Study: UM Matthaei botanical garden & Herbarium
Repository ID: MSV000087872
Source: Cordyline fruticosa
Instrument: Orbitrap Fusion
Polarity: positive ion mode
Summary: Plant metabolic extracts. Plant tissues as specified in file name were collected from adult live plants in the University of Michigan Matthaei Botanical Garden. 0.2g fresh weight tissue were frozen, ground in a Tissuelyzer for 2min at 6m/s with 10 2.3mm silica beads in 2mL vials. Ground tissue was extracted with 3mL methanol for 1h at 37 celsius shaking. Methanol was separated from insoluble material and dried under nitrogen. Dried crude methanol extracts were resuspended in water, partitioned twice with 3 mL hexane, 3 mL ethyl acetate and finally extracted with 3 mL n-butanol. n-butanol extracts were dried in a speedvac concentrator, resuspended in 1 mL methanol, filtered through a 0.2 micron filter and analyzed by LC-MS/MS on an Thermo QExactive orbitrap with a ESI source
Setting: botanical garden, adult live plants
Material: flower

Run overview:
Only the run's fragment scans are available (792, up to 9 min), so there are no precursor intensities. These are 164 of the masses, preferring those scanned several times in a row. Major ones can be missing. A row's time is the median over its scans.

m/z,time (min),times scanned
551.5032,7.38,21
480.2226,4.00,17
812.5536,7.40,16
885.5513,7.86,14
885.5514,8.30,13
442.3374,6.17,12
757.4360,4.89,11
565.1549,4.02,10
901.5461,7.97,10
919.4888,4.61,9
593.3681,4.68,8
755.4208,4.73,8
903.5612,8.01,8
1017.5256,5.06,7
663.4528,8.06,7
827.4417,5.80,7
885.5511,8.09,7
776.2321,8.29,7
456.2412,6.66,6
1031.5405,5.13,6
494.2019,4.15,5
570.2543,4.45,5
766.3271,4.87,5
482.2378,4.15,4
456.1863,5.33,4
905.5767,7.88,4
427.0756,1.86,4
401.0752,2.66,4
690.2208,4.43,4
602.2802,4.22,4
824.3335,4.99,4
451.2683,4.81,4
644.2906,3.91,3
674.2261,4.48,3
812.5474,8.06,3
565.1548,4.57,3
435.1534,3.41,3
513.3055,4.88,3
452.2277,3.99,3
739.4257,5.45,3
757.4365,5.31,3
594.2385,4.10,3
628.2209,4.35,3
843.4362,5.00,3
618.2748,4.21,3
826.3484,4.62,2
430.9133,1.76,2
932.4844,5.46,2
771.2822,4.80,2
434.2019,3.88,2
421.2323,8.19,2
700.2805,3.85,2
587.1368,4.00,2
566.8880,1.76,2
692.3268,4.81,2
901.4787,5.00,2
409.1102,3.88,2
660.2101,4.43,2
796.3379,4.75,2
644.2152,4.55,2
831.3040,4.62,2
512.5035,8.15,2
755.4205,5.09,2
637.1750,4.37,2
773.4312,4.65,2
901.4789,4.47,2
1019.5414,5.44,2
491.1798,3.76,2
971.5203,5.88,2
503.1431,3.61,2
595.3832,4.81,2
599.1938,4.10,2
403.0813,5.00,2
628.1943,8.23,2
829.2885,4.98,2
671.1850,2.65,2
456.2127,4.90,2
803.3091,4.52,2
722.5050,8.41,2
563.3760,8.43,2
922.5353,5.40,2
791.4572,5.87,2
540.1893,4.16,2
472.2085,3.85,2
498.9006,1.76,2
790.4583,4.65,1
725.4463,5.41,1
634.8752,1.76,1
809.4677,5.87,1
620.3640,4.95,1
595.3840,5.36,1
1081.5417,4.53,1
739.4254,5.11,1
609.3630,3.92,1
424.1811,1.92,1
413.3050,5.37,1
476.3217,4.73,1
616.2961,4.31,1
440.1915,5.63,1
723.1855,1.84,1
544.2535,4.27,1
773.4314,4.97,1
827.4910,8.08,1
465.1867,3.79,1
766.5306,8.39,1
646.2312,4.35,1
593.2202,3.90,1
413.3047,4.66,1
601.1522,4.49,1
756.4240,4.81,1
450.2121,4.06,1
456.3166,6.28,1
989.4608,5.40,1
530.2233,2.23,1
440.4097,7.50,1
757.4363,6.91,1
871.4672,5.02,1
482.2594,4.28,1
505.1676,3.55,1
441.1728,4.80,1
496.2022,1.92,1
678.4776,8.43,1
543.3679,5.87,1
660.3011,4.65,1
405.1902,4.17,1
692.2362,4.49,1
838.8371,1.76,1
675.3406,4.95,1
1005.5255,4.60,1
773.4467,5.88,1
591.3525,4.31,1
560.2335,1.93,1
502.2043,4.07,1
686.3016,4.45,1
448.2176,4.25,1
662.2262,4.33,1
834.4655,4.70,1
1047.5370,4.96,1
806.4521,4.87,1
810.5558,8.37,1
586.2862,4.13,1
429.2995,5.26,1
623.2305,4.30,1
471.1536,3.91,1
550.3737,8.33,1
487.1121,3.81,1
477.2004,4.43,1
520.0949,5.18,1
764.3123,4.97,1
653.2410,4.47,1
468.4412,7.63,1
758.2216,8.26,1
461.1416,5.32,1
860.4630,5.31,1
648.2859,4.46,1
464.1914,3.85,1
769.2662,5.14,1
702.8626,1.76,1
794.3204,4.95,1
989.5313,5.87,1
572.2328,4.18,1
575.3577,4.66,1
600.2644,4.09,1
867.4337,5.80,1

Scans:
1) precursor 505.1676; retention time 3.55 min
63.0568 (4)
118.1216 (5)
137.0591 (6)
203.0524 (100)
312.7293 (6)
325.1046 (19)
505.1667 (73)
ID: [M+Na]+ of C23H30O11; a weak lead is Hovetrichoside A, COc1cc(C(CO)C(OC2OC(CO)C(O)C(O)C2O)c2ccc(O)c(OC)c2)ccc1O or something close to it. (p = 0.60).
Peak formulas, by exact mass:
- 137.0591: C8H9O2+
- 203.0524: C6H12NaO6+
- 325.1046: C17H18NaO5+
- 505.1667: C23H30NaO11+ (precursor)

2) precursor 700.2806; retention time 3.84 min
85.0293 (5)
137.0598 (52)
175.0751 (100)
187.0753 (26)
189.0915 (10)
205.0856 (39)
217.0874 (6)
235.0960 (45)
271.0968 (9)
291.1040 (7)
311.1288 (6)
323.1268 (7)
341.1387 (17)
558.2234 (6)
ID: [M+NH4]+, C32H42O16, COc1cc(C2OCC3C(c4ccc(OC5OC(CO)C(O)C(O)C5O)c(OC)c4)OCC23)ccc1OC1OC(CO)C(O)C(O)C1O, Pinoresinol diglucoside [level 2] No standard was run, so an isomer is possible.
Peak formulas, by exact mass:
- 85.0293: C4H5O2+
- 137.0598: C8H9O2+
- 175.0751: C11H11O2+
- 187.0753: C12H11O2+
- 189.0915: C12H13O2+
- 205.0856: C12H13O3+
- 235.0960: C13H15O4+
- 271.0968: C16H15O4+
- 311.1288: C19H19O4+
- 323.1268: C20H19O4+
- 341.1387: C20H21O5+

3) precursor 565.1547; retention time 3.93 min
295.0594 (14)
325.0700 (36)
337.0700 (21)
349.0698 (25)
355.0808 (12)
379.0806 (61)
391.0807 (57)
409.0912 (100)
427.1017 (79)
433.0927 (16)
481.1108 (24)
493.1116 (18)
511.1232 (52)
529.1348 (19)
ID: Isoschaftoside, C26H28O14, [M+H]+, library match (level 2). SMILES O=c1cc(-c2ccc(O)cc2)oc2c(C3OC(CO)C(O)C(O)C3O)c(O)c(C3OCC(O)C(O)C3O)c(O)c12 The spectrum does not separate it from Schaftoside (O=c1cc(-c2ccc(O)cc2)oc2c(C3OCC(O)C(O)C3O)c(O)c(C3OC(CO)C(O)C(O)C3O)c(O)c12).
Peak formulas, by exact mass:
- 295.0594: C17H11O5+
- 325.0700: C18H13O6+
- 337.0700: C19H13O6+
- 355.0808: C19H15O7+
- 427.1017: C22H19O9+
- 433.0927: C24H17O8+
- 481.1108: C25H21O10+
- 493.1116: C26H21O10+
- 511.1232: C26H23O11+ (3 H2O lost)
- 529.1348: C26H25O12+ (2 H2O lost)

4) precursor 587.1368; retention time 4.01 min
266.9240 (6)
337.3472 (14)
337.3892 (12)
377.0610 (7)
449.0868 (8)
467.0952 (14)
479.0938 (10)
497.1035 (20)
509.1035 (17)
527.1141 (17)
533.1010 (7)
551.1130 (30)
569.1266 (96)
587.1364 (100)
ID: Comes out with scan 3, and together they fit one molecule, C26H28O14, as [M+H]+ there and [M+Na]+ here. Without that clue: Tentatively Schaftoside, O=c1cc(-c2ccc(O)cc2)oc2c(C3OCC(O)C(O)C3O)c(O)c(C3OC(CO)C(O)C(O)C3O)c(O)c12 (C26H28O14, [M+Na]+). (p = 0.61).
Structure candidates for C26H28O14 [M+Na]+, most likely first:
- 0.61 Schaftoside, O=c1cc(-c2ccc(O)cc2)oc2c(C3OCC(O)C(O)C3O)c(O)c(C3OC(CO)C(O)C(O)C3O)c(O)c12
- 0.11 Isoschaftoside, O=c1cc(-c2ccc(O)cc2)oc2c(C3OC(CO)C(O)C(O)C3O)c(O)c(C3OCC(O)C(O)C3O)c(O)c12
- 0.03 COc1ccc(-c2cc(=O)c3c(O)c(C4OCC(O)C(O)C4O)c(O)c(C4OCC(O)C(O)C4O)c3o2)cc1O
- 0.25 something else
Peak formulas, by exact mass:
- 377.0610: C19H14NaO7+
- 449.0868: C24H17O9+
- 479.0938: C23H20NaO10+
- 497.1035: C23H22NaO11+ (C3H6O3 lost)
- 509.1035: C24H22NaO11+ (C2H6O3 lost)
- 527.1141: C24H24NaO12+ (C2H4O2 lost)
- 569.1266: C26H26NaO13+ (H2O lost)
- 587.1364: C26H28NaO14+ (precursor)

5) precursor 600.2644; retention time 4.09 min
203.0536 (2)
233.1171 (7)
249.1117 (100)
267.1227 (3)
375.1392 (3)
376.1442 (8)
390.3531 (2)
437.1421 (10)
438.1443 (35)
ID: [M+NH4]+ of C28H38O13; a weak lead is Lyoniresinol 9'-glucoside, COc1cc(C2c3c(cc(OC)c(O)c3OC)CC(CO)C2COC2OC(CO)C(O)C(O)C2O)cc(OC)c1O or something close to it. (p = 0.61).
Peak formulas, by exact mass:
- 233.1171: C14H17O3+
- 249.1117: C14H17O4+
- 376.1442: C12H26NO12+
- 437.1421: C21H25O10+

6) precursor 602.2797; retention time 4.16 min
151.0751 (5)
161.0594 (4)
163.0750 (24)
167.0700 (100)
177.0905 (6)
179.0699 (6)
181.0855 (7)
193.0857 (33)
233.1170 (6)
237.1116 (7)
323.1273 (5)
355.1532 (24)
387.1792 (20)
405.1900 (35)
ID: [M+NH4]+ of C28H40O13; a weak lead is COc1cc(CC(CO)C(COC2OC(CO)C(O)C(O)C2O)Cc2cc(OC)c(O)c(OC)c2)cc(OC)c1O or something close to it. (p = 0.51). Likely class: Lignan glycosides.
Structure candidates for C28H40O13 [M+NH4]+, most likely first:
- 0.23 COc1cc(CC(CO)C(COC2OC(CO)C(O)C(O)C2O)Cc2cc(OC)c(O)c(OC)c2)cc(OC)c1O
- 0.04 COCC(Cc1cc(OC)c(O)c(OC)c1)C(COC1OC(CO)C(O)C(O)C1O)Cc1cc(O)c(O)c(OC)c1
- 0.03 COc1cc(CC(CO)C(CO)Cc2cc(OC)c(OC3OC(CO)C(O)C(O)C3O)c(OC)c2)cc(OC)c1O
- 0.70 something else
Peak formulas, by exact mass:
- 151.0751: C9H11O2+
- 161.0594: C10H9O2+
- 163.0750: C10H11O2+
- 167.0700: C9H11O3+
- 177.0905: C11H13O2+
- 179.0699: C10H11O3+
- 181.0855: C10H13O3+
- 193.0857: C11H13O3+
- 233.1170: C14H17O3+
- 237.1116: C13H17O4+
- 323.1273: C20H19O4+
- 405.1900: C22H29O7+

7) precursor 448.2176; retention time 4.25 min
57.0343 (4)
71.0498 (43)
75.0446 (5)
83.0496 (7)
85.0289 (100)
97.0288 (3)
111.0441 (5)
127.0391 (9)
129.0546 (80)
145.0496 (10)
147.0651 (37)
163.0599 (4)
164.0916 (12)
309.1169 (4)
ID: [M+NH4]+ of C20H30O10; a weak lead is CC1OC(OC2C(O)C(CO)OC(OCCc3ccccc3)C2O)C(O)C(O)C1O or something close to it. (p = 0.52).
Peak formulas, by exact mass:
- 57.0343: C3H5O+
- 71.0498: C4H7O+
- 75.0446: C3H7O2+
- 83.0496: C5H7O+
- 85.0289: C4H5O2+
- 111.0441: C6H7O2+
- 127.0391: C6H7O3+
- 129.0546: C6H9O3+
- 145.0496: C6H9O4+
- 147.0651: C6H11O4+
- 163.0599: C6H11O5+
- 164.0916: C6H14NO4+

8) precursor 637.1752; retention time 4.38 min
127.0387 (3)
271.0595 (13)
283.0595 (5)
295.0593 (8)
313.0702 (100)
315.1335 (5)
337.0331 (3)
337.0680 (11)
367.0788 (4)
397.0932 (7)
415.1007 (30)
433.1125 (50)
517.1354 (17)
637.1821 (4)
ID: [M+H]+ of C29H32O16; a weak lead is CC(=O)OCC1OC(OC2C(c3c(O)cc(O)c4c(=O)cc(-c5ccc(O)cc5)oc34)OC(CO)C(O)C2O)C(O)C(O)C1O or something close to it. (p = 0.52).
Structure candidates for C29H32O16 [M+H]+, most likely first:
- 0.18 CC(=O)OCC1OC(OC2C(c3c(O)cc(O)c4c(=O)cc(-c5ccc(O)cc5)oc34)OC(CO)C(O)C2O)C(O)C(O)C1O
- 0.82 something else
Peak formulas, by exact mass:
- 271.0595: C15H11O5+
- 283.0595: C16H11O5+
- 295.0593: C17H11O5+
- 313.0702: C17H13O6+
- 397.0932: C21H17O8+
- 415.1007: C21H19O9+
- 433.1125: C21H21O10+
- 517.1354: C25H25O12+
- 637.1821: C29H33O16+ (precursor)

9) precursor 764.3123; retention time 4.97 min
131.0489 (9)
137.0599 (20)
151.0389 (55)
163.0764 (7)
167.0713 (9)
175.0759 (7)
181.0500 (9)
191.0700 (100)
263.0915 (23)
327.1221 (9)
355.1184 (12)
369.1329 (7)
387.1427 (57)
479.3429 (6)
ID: [M+NH4]+ of C37H46O16; a weak lead is COc1cc(C2OC(c3cc(OC)c(OC(CO)C(O)c4ccc(OC5OC(CO)C(O)C(O)C5O)c(OC)c4)c(OC)c3)C3COCC23)ccc1O or something close to it. (p = 0.52).
Peak formulas, by exact mass:
- 131.0489: C9H7O+
- 137.0599: C8H9O2+
- 151.0389: C8H7O3+
- 175.0759: C11H11O2+
- 181.0500: C9H9O4+
- 191.0700: C11H11O3+
- 263.0915: C14H15O5+
- 327.1221: C19H19O5+
- 355.1184: C20H19O6+
- 369.1329: C21H21O6+
- 387.1427: C21H23O7+

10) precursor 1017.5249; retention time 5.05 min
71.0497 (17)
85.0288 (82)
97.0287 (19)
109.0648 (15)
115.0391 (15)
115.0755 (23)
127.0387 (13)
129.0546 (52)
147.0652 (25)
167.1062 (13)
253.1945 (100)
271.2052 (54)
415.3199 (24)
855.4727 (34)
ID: [M+H-H2O]+ of C50H82O22; a weak lead is coreajaponins A, CC(CCC1(O)OC2CC3C4CC=C5CC(OC6OC(CO)C(OC7OCC(O)C(O)C7O)C(O)C6OC6OC(C)C(O)C(O)C6O)CCC5(C)C4CCC3(C)C2C1C)COC1OC(CO)C(O)C(O)C1O or something close to it. (p = 0.52).
Peak formulas, by exact mass:
- 71.0497: C4H7O+
- 85.0288: C4H5O2+
- 97.0287: C5H5O2+
- 109.0648: C7H9O+
- 115.0391: C5H7O3+
- 115.0755: C6H11O2+
- 127.0387: C6H7O3+
- 129.0546: C6H9O3+
- 147.0652: C6H11O4+
- 167.1062: C10H15O2+
- 253.1945: C19H25+
- 271.2052: C19H27O+
- 415.3199: C27H43O3+
- 855.4727: C44H71O16+

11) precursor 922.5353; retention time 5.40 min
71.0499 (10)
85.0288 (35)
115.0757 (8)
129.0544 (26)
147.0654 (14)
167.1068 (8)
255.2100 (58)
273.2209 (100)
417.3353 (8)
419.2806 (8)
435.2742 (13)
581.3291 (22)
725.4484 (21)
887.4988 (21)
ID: [M+NH4]+ of C45H76O18; a weak lead is CC(CCC1(O)OC2CC3C4CCC5CC(OC6OC(CO)C(O)C(OC7OC(C)C(O)C(O)C7O)C6O)CCC5(C)C4CCC3(C)C2C1C)COC1OC(CO)C(O)C(O)C1O or something close to it. (p = 0.52).
Peak formulas, by exact mass:
- 71.0499: C4H7O+
- 85.0288: C4H5O2+
- 115.0757: C6H11O2+
- 129.0544: C6H9O3+
- 147.0654: C6H11O4+
- 167.1068: C10H15O2+
- 255.2100: C19H27+
- 273.2209: C19H29O+
- 417.3353: C27H45O3+
- 419.2806: C25H39O5+
- 435.2742: C25H39O6+
- 581.3291: C31H49O10+
- 725.4484: C39H65O12+
- 887.4988: C45H75O17+ (H2O + NH3 lost)

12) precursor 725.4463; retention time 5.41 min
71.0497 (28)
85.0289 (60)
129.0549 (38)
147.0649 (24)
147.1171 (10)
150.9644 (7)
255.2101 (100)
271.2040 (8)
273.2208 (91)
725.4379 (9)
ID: [M+H]+ of C39H64O12; a weak lead is CC1CCC2(OC1)OC1CC3C4CCC5CC(OC6OC(CO)C(OC7OC(C)C(O)C(O)C7O)C(O)C6O)CCC5(C)C4CCC3(C)C1C2C or something close to it. (p = 0.52). Likely class: Steroids and steroid derivatives.
Peak formulas, by exact mass:
- 71.0497: C4H7O+
- 85.0289: C4H5O2+
- 129.0549: C6H9O3+
- 147.0649: C6H11O4+
- 147.1171: C11H15+
- 255.2101: C19H27+
- 271.2040: C19H27O+
- 273.2208: C19H29O+
- 725.4379: C39H65O12+ (precursor)

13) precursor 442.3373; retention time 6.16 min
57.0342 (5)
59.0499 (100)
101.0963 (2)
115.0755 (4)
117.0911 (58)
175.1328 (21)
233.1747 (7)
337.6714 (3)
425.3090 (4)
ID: Likely PPG (7), CC(O)COC(C)COC(C)COC(C)COC(C)COC(C)COC(C)CO (C21H44O8, [M+NH4]+). (p = 0.86).
Structure candidates for C21H44O8 [M+NH4]+, most likely first:
- 0.86 PPG (7), CC(O)COC(C)COC(C)COC(C)COC(C)COC(C)COC(C)CO
- 0.03 CC(O)COCC(C)OCC(C)OCC(C)OCC(C)OCC(C)OCC(C)O
- 0.11 something else
Peak formulas, by exact mass:
- 57.0342: C3H5O+
- 59.0499: C3H7O+
- 115.0755: C6H11O2+
- 117.0911: C6H13O2+
- 175.1328: C9H19O3+
- 233.1747: C12H25O4+
- 425.3090: C21H45O8+ (NH3 lost)

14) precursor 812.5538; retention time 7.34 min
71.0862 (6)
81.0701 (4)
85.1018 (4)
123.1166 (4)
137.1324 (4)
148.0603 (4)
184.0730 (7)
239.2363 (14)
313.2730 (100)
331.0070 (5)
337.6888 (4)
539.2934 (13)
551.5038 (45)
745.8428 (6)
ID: Level 3: SQDG 16:0_16:0 | C41H78O12S | [M+NH4]+. Branching and the place of the chain on the backbone are not determined.
Peak formulas, by exact mass:
- 71.0862: C5H11+
- 85.1018: C6H13+
- 137.1324: C10H17+
- 239.2363: C16H31O+
- 313.2730: C19H37O3+
- 551.5038: C35H67O4+

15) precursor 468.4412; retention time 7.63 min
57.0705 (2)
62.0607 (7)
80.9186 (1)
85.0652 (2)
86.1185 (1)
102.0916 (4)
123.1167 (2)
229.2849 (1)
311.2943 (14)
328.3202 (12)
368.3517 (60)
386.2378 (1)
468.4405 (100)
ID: [M+H]+ of C29H57NO3; probably CCCCCCCCCCCCCCCCCC(=O)OCCN1C(C)(C)CC(O)CC1(C)C or a near isomer. (p = 0.71).
Peak formulas, by exact mass:
- 62.0607: C2H8NO+
- 85.0652: C5H9O+
- 102.0916: C5H12NO+
- 123.1167: C9H15+
- 311.2943: C20H39O2+
- 328.3202: C20H42NO2+
- 368.3517: C23H46NO2+
- 468.4405: C29H58NO3+ (precursor)

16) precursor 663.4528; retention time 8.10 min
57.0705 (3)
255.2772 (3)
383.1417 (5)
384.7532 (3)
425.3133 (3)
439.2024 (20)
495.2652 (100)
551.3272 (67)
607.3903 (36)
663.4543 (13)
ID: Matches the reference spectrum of Tris(2,4-di-tert-butylphenyl)phosphate. Formula C42H63O4P, ion [M+H]+, structure CC(C)(C)c1ccc(OP(=O)(Oc2ccc(C(C)(C)C)cc2C(C)(C)C)Oc2ccc(C(C)(C)C)cc2C(C)(C)C)c(C(C)(C)C)c1.
Peak formulas, by exact mass:
- 383.1417: C22H24O4P+
- 439.2024: C26H32O4P+
- 495.2652: C30H40O4P+
- 551.3272: C34H48O4P+
- 607.3903: C38H56O4P+ (C4H8 lost)
- 663.4543: C42H64O4P+ (precursor)

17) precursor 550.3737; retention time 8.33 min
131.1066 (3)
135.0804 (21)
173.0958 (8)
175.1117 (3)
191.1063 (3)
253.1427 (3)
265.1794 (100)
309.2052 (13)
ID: Tentatively CCCCOCCOCC(O)COc1ccc(C(C)(C)c2ccc(OCC(O)COCCCC)cc2)cc1 (C31H48O7, [M+NH4]+). (p = 0.65).
Structure candidates for C31H48O7 [M+NH4]+, most likely first:
- 0.65 CCCCOCCOCC(O)COc1ccc(C(C)(C)c2ccc(OCC(O)COCCCC)cc2)cc1
- 0.03 CC(C)COCCOCC(O)COc1ccc(C(C)(C)c2ccc(OCC(O)COCC(C)C)cc2)cc1 (in silico)
- 0.32 something else
Peak formulas, by exact mass:
- 135.0804: C9H11O+
- 173.0958: C12H13O+
- 265.1794: C16H25O3+
- 309.2052: C18H29O4+

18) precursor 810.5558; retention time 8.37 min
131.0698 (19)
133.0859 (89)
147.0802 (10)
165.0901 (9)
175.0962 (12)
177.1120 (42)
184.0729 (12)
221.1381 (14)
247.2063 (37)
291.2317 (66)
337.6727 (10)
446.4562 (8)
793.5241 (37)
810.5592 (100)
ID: [M+NH4]+ of C41H76O14; a weak lead is CCCCCCCCCc1ccc(OCCOCCOCCOCCOCCOCCOCCOCCOCCOCCOCCOCCOCCO)cc1 or something close to it. (p = 0.52).
Structure candidates for C41H76O14 [M+NH4]+, most likely first:
- 0.38 CCCCCCCCCc1ccc(OCCOCCOCCOCCOCCOCCOCCOCCOCCOCCOCCOCCOCCO)cc1
- 0.06 CCC(C)CCC(CC)c1ccc(OCCOCCOCCOCCOCCOCCOCCOCCOCCOCCOCCOCCOCCO)cc1
- 0.05 CCCCCCC(C)(C)c1ccc(OCCOCCOCCOCCOCCOCCOCCOCCOCCOCCOCCOCCOCCO)cc1
- 0.04 CCCCCC(C)(CC)c1ccc(OCCOCCOCCOCCOCCOCCOCCOCCOCCOCCOCCOCCOCCO)cc1
- 0.47 something else
Peak formulas, by exact mass:
- 131.0698: C6H11O3+
- 133.0859: C6H13O3+
- 147.0802: C10H11O+
- 165.0901: C10H13O2+
- 175.0962: C8H15O4+
- 177.1120: C8H17O4+
- 221.1381: C10H21O5+
- 247.2063: C17H27O+
- 291.2317: C19H31O2+
- 810.5592: C41H80NO14+ (precursor)

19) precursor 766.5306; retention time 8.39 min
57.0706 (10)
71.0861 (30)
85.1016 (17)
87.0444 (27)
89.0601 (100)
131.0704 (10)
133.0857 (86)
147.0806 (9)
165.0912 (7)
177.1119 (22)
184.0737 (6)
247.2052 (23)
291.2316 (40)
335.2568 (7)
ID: [M+NH4]+ of C39H72O13; a weak lead is CCCCCCCCCc1ccc(OCCOCCOCCOCCOCCOCCOCCOCCOCCOCCOCCOCCO)cc1 or something close to it. (p = 0.53).
Structure candidates for C39H72O13 [M+NH4]+, most likely first:
- 0.34 CCCCCCCCCc1ccc(OCCOCCOCCOCCOCCOCCOCCOCCOCCOCCOCCOCCO)cc1
- 0.10 CCCCCCC(C)(C)c1ccc(OCCOCCOCCOCCOCCOCCOCCOCCOCCOCCOCCOCCO)cc1
- 0.06 CCC(C)CCC(CC)c1ccc(OCCOCCOCCOCCOCCOCCOCCOCCOCCOCCOCCOCCO)cc1
- 0.03 CCCCC(CCCC)c1ccc(OCCOCCOCCOCCOCCOCCOCCOCCOCCOCCOCCOCCO)cc1
- 0.47 something else
Peak formulas, by exact mass:
- 57.0706: C4H9+
- 71.0861: C5H11+
- 85.1016: C6H13+
- 87.0444: C4H7O2+
- 89.0601: C4H9O2+
- 131.0704: C6H11O3+
- 133.0857: C6H13O3+
- 147.0806: C10H11O+
- 165.0912: C10H13O2+
- 177.1119: C8H17O4+
- 247.2052: C17H27O+
- 291.2316: C19H31O2+
- 335.2568: C21H35O3+

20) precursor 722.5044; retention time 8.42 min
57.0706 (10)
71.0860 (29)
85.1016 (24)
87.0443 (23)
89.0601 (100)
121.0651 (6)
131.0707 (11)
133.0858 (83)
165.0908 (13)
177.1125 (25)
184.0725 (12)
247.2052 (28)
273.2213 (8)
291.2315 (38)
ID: [M+NH4]+ of C37H68O12; a weak lead is CCCCCCCCCc1ccc(OCCOCCOCCOCCOCCOCCOCCOCCOCCOCCOCCO)cc1 or something close to it. (p = 0.52).
Structure candidates for C37H68O12 [M+NH4]+, most likely first:
- 0.37 CCCCCCCCCc1ccc(OCCOCCOCCOCCOCCOCCOCCOCCOCCOCCOCCO)cc1
- 0.11 CCCCCCC(C)(C)c1ccc(OCCOCCOCCOCCOCCOCCOCCOCCOCCOCCOCCO)cc1
- 0.06 CCC(C)CCC(CC)c1ccc(OCCOCCOCCOCCOCCOCCOCCOCCOCCOCCOCCO)cc1
- 0.46 something else
Peak formulas, by exact mass:
- 57.0706: C4H9+
- 71.0860: C5H11+
- 85.1016: C6H13+
- 87.0443: C4H7O2+
- 89.0601: C4H9O2+
- 121.0651: C8H9O+
- 131.0707: C6H11O3+
- 133.0858: C6H13O3+
- 165.0908: C10H13O2+
- 177.1125: C8H17O4+
- 247.2052: C17H27O+
- 273.2213: C19H29O+
- 291.2315: C19H31O2+

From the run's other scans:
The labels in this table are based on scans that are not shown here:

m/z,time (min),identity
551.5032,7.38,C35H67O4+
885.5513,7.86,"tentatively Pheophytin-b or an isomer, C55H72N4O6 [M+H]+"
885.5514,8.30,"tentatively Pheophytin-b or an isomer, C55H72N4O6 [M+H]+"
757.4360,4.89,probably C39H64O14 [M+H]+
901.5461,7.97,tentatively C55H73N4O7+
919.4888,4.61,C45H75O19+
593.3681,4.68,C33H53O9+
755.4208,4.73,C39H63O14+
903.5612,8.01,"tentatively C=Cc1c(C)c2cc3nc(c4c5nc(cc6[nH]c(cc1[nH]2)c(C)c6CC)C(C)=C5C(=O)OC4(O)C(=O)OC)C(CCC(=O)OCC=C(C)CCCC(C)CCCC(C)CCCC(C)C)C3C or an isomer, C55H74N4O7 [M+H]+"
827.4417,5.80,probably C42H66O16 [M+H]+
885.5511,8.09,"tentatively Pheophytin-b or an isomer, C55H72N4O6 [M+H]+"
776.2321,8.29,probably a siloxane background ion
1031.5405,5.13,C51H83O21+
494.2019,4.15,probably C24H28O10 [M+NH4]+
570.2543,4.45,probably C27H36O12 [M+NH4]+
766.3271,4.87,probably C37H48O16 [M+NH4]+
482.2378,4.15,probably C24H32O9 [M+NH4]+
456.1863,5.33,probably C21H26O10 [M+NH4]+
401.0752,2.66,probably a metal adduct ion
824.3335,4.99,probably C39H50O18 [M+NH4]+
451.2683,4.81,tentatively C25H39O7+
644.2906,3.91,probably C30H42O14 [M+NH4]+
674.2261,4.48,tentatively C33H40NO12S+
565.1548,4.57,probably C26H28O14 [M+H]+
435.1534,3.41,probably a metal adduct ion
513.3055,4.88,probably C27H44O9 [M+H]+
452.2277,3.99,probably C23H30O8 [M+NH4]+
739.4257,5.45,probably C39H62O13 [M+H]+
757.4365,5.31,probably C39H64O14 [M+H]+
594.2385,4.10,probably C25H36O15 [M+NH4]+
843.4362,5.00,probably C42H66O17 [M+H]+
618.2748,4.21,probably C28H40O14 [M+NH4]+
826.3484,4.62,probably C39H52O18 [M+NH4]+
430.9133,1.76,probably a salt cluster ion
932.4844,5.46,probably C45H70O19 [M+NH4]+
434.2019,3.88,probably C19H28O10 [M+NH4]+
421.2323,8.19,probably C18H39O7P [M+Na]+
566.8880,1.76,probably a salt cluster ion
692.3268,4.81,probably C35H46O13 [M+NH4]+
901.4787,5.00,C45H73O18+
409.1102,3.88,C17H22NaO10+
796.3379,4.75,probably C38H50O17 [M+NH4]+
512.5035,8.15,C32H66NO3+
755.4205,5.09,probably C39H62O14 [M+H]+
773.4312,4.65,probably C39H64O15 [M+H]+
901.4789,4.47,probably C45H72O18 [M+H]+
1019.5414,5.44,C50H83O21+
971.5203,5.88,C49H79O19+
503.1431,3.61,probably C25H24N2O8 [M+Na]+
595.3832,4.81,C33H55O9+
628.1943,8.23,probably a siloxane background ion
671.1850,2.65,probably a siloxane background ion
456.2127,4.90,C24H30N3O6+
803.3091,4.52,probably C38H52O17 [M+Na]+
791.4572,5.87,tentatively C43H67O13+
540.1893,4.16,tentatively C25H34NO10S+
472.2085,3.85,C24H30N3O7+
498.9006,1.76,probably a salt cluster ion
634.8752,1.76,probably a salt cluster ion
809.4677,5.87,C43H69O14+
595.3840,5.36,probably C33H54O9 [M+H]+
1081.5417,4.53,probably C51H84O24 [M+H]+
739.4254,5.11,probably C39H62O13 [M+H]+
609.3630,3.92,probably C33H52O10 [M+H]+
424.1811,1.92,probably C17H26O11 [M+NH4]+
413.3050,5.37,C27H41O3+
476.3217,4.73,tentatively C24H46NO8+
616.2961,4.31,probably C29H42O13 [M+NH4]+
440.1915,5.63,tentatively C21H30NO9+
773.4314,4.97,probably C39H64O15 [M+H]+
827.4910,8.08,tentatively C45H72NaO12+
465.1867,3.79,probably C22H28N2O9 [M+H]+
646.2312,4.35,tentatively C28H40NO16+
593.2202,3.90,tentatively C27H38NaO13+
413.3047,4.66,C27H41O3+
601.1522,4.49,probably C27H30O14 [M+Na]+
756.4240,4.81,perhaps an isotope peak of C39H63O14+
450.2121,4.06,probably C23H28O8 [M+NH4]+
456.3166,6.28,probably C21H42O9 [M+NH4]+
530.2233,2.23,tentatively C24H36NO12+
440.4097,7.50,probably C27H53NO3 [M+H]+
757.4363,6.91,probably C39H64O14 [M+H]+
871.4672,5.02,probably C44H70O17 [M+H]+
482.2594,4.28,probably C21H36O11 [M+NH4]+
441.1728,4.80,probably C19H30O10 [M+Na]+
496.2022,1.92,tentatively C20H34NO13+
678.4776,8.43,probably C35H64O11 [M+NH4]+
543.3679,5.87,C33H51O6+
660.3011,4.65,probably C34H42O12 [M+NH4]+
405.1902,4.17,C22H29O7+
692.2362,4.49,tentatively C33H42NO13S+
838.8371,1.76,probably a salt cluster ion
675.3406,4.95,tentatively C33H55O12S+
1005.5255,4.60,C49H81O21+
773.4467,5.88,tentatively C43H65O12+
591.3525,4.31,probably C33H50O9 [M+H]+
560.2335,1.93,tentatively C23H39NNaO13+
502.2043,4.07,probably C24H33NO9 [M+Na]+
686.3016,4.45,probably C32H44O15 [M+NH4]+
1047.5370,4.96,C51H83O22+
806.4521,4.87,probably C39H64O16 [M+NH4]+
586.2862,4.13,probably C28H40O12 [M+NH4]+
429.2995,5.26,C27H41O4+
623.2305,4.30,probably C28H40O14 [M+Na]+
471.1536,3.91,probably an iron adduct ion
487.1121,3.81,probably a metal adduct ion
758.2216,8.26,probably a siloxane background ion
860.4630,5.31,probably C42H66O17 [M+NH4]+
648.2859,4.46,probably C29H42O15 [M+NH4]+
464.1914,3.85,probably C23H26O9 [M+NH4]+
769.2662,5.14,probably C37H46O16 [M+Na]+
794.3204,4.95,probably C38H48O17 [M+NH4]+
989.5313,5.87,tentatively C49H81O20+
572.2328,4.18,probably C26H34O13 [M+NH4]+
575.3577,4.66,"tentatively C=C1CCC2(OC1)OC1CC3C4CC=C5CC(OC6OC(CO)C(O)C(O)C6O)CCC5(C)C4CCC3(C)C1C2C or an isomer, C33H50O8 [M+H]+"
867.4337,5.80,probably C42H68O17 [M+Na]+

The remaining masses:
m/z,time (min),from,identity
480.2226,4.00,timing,probably [M+H]+ of the molecule that gives 502.2043 (C24H33NO9)
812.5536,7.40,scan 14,"SQDG 16:0_16:0, C41H78O12S [M+NH4]+"
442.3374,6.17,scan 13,"likely PPG (7), C21H44O8 [M+NH4]+, usually a lab contaminant"
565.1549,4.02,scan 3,"putatively Isoschaftoside or an isomer, C26H28O14 [M+H]+"
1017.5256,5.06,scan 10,"tentatively coreajaponins A or an isomer, C50H82O22 [M+H-H2O]+"
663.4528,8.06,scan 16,"putatively Tris(2,4-di-tert-butylphenyl)phosphate, C42H63O4P [M+H]+, usually a lab contaminant"
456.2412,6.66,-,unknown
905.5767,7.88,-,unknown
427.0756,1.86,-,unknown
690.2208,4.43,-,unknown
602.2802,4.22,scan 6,"tentatively COc1cc(CC(CO)C(COC2OC(CO)C(O)C(O)C2O)Cc2cc(OC)c(O)c(OC)c2)cc(OC)c1O or an isomer, C28H40O13 [M+NH4]+"
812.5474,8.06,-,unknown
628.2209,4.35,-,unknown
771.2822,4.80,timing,probably [M+Na]+ of the molecule that gives 766.3271 (C37H48O16)
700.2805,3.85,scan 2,"putatively Pinoresinol diglucoside or an isomer, C32H42O16 [M+NH4]+"
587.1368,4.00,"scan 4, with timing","tentatively Schaftoside, C26H28O14 [M+Na]+, though it may just be [M+Na]+ of the molecule that gives 565.1549 (putatively Isoschaftoside or an isomer)"
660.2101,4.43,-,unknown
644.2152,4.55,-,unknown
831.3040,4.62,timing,probably [M+Na]+ of the molecule that gives 826.3484 (C39H52O18)
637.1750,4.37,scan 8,"tentatively CC(=O)OCC1OC(OC2C(c3c(O)cc(O)c4c(=O)cc(-c5ccc(O)cc5)oc34)OC(CO)C(O)C2O)C(O)C(O)C1O or an isomer, C29H32O16 [M+H]+"
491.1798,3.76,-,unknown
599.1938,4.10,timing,probably [M+Na]+ of the molecule that gives 594.2385 (C25H36O15)
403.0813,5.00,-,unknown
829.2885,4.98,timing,probably [M+Na]+ of the molecule that gives 824.3335 (C39H50O18)
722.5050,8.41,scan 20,"tentatively CCCCCCCCCc1ccc(OCCOCCOCCOCCOCCOCCOCCOCCOCCOCCOCCO)cc1 or an isomer, C37H68O12 [M+NH4]+, usually a lab contaminant"
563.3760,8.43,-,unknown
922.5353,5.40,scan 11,"tentatively CC(CCC1(O)OC2CC3C4CCC5CC(OC6OC(CO)C(O)C(OC7OC(C)C(O)C(O)C7O)C6O)CCC5(C)C4CCC3(C)C2C1C)COC1OC(CO)C(O)C(O)C1O or an isomer, C45H76O18 [M+NH4]+"
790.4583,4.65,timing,probably [M+NH4]+ of the molecule that gives 773.4312 (C39H64O15)
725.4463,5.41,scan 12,"tentatively CC1CCC2(OC1)OC1CC3C4CCC5CC(OC6OC(CO)C(OC7OC(C)C(O)C(O)C7O)C(O)C6O)CCC5(C)C4CCC3(C)C1C2C or an isomer, C39H64O12 [M+H]+"
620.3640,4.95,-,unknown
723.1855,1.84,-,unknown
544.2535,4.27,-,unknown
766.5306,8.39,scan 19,"tentatively CCCCCCCCCc1ccc(OCCOCCOCCOCCOCCOCCOCCOCCOCCOCCOCCOCCO)cc1 or an isomer, C39H72O13 [M+NH4]+, usually a lab contaminant"
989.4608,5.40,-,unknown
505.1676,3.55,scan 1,"tentatively Hovetrichoside A or an isomer, C23H30O11 [M+Na]+"
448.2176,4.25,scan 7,"tentatively CC1OC(OC2C(O)C(CO)OC(OCCc3ccccc3)C2O)C(O)C(O)C1O or an isomer, C20H30O10 [M+NH4]+"
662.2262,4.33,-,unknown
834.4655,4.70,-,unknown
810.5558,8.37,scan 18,"tentatively CCCCCCCCCc1ccc(OCCOCCOCCOCCOCCOCCOCCOCCOCCOCCOCCOCCOCCO)cc1 or an isomer, C41H76O14 [M+NH4]+, usually a lab contaminant"
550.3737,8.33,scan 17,"tentatively CCCCOCCOCC(O)COc1ccc(C(C)(C)c2ccc(OCC(O)COCCCC)cc2)cc1, C31H48O7 [M+NH4]+, usually a lab contaminant"
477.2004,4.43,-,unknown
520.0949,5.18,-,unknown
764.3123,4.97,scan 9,"tentatively COc1cc(C2OC(c3cc(OC)c(OC(CO)C(O)c4ccc(OC5OC(CO)C(O)C(O)C5O)c(OC)c4)c(OC)c3)C3COCC23)ccc1O or an isomer, C37H46O16 [M+NH4]+"
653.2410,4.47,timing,probably [M+Na]+ of the molecule that gives 648.2859 (C29H42O15)
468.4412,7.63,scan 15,"likely CCCCCCCCCCCCCCCCCC(=O)OCCN1C(C)(C)CC(O)CC1(C)C or an isomer, C29H57NO3 [M+H]+, usually a lab contaminant"
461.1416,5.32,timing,probably [M+Na]+ of the molecule that gives 456.1863 (C21H26O10)
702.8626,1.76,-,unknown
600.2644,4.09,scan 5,"tentatively Lyoniresinol 9'-glucoside or an isomer, C28H38O13 [M+NH4]+"

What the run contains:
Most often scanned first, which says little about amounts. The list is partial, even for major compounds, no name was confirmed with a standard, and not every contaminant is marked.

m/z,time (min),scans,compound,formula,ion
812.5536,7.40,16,SQDG 16:0_16:0,C41H78O12S,[M+NH4]+
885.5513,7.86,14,tentatively Pheophytin-b or an isomer,C55H72N4O6,[M+H]+
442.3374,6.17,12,"likely PPG (7), usually a lab contaminant",C21H44O8,[M+NH4]+
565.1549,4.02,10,putatively Isoschaftoside or an isomer,C26H28O14,[M+H]+
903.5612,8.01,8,tentatively C=Cc1c(C)c2cc3nc(c4c5nc(cc6[nH]c(cc1[nH]2)c(C)c6CC)C(C)=C5C(=O)OC4(O)C(=O)OC)C(CCC(=O)OCC=C(C)CCCC(C)CCCC(C)CCCC(C)C)C3C or an isomer,C55H74N4O7,[M+H]+
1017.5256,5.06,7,tentatively coreajaponins A or an isomer,C50H82O22,[M+H-H2O]+
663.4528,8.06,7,"putatively Tris(2,4-di-tert-butylphenyl)phosphate, usually a lab contaminant",C42H63O4P,[M+H]+
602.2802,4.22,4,tentatively COc1cc(CC(CO)C(COC2OC(CO)C(O)C(O)C2O)Cc2cc(OC)c(O)c(OC)c2)cc(OC)c1O or an isomer,C28H40O13,[M+NH4]+
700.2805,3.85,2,putatively Pinoresinol diglucoside or an isomer,C32H42O16,[M+NH4]+
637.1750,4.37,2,tentatively CC(=O)OCC1OC(OC2C(c3c(O)cc(O)c4c(=O)cc(-c5ccc(O)cc5)oc34)OC(CO)C(O)C2O)C(O)C(O)C1O or an isomer,C29H32O16,[M+H]+
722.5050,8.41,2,"tentatively CCCCCCCCCc1ccc(OCCOCCOCCOCCOCCOCCOCCOCCOCCOCCOCCO)cc1 or an isomer, usually a lab contaminant",C37H68O12,[M+NH4]+
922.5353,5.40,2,tentatively CC(CCC1(O)OC2CC3C4CCC5CC(OC6OC(CO)C(O)C(OC7OC(C)C(O)C(O)C7O)C6O)CCC5(C)C4CCC3(C)C2C1C)COC1OC(CO)C(O)C(O)C1O or an isomer,C45H76O18,[M+NH4]+
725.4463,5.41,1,tentatively CC1CCC2(OC1)OC1CC3C4CCC5CC(OC6OC(CO)C(OC7OC(C)C(O)C(O)C7O)C(O)C6O)CCC5(C)C4CCC3(C)C1C2C or an isomer,C39H64O12,[M+H]+
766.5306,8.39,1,"tentatively CCCCCCCCCc1ccc(OCCOCCOCCOCCOCCOCCOCCOCCOCCOCCOCCOCCO)cc1 or an isomer, usually a lab contaminant",C39H72O13,[M+NH4]+
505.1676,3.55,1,tentatively Hovetrichoside A or an isomer,C23H30O11,[M+Na]+
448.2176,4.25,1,tentatively CC1OC(OC2C(O)C(CO)OC(OCCc3ccccc3)C2O)C(O)C(O)C1O or an isomer,C20H30O10,[M+NH4]+
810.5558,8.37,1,"tentatively CCCCCCCCCc1ccc(OCCOCCOCCOCCOCCOCCOCCOCCOCCOCCOCCOCCOCCO)cc1 or an isomer, usually a lab contaminant",C41H76O14,[M+NH4]+
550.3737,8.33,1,"tentatively CCCCOCCOCC(O)COc1ccc(C(C)(C)c2ccc(OCC(O)COCCCC)cc2)cc1, usually a lab contaminant",C31H48O7,[M+NH4]+
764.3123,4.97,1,tentatively COc1cc(C2OC(c3cc(OC)c(OC(CO)C(O)c4ccc(OC5OC(CO)C(O)C(O)C5O)c(OC)c4)c(OC)c3)C3COCC23)ccc1O or an isomer,C37H46O16,[M+NH4]+
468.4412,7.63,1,"likely CCCCCCCCCCCCCCCCCC(=O)OCCN1C(C)(C)CC(O)CC1(C)C or an isomer, usually a lab contaminant",C29H57NO3,[M+H]+
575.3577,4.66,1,tentatively C=C1CCC2(OC1)OC1CC3C4CC=C5CC(OC6OC(CO)C(O)C(O)C6O)CCC5(C)C4CCC3(C)C1C2C or an isomer,C33H50O8,[M+H]+
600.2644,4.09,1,tentatively Lyoniresinol 9'-glucoside or an isomer,C28H38O13,[M+NH4]+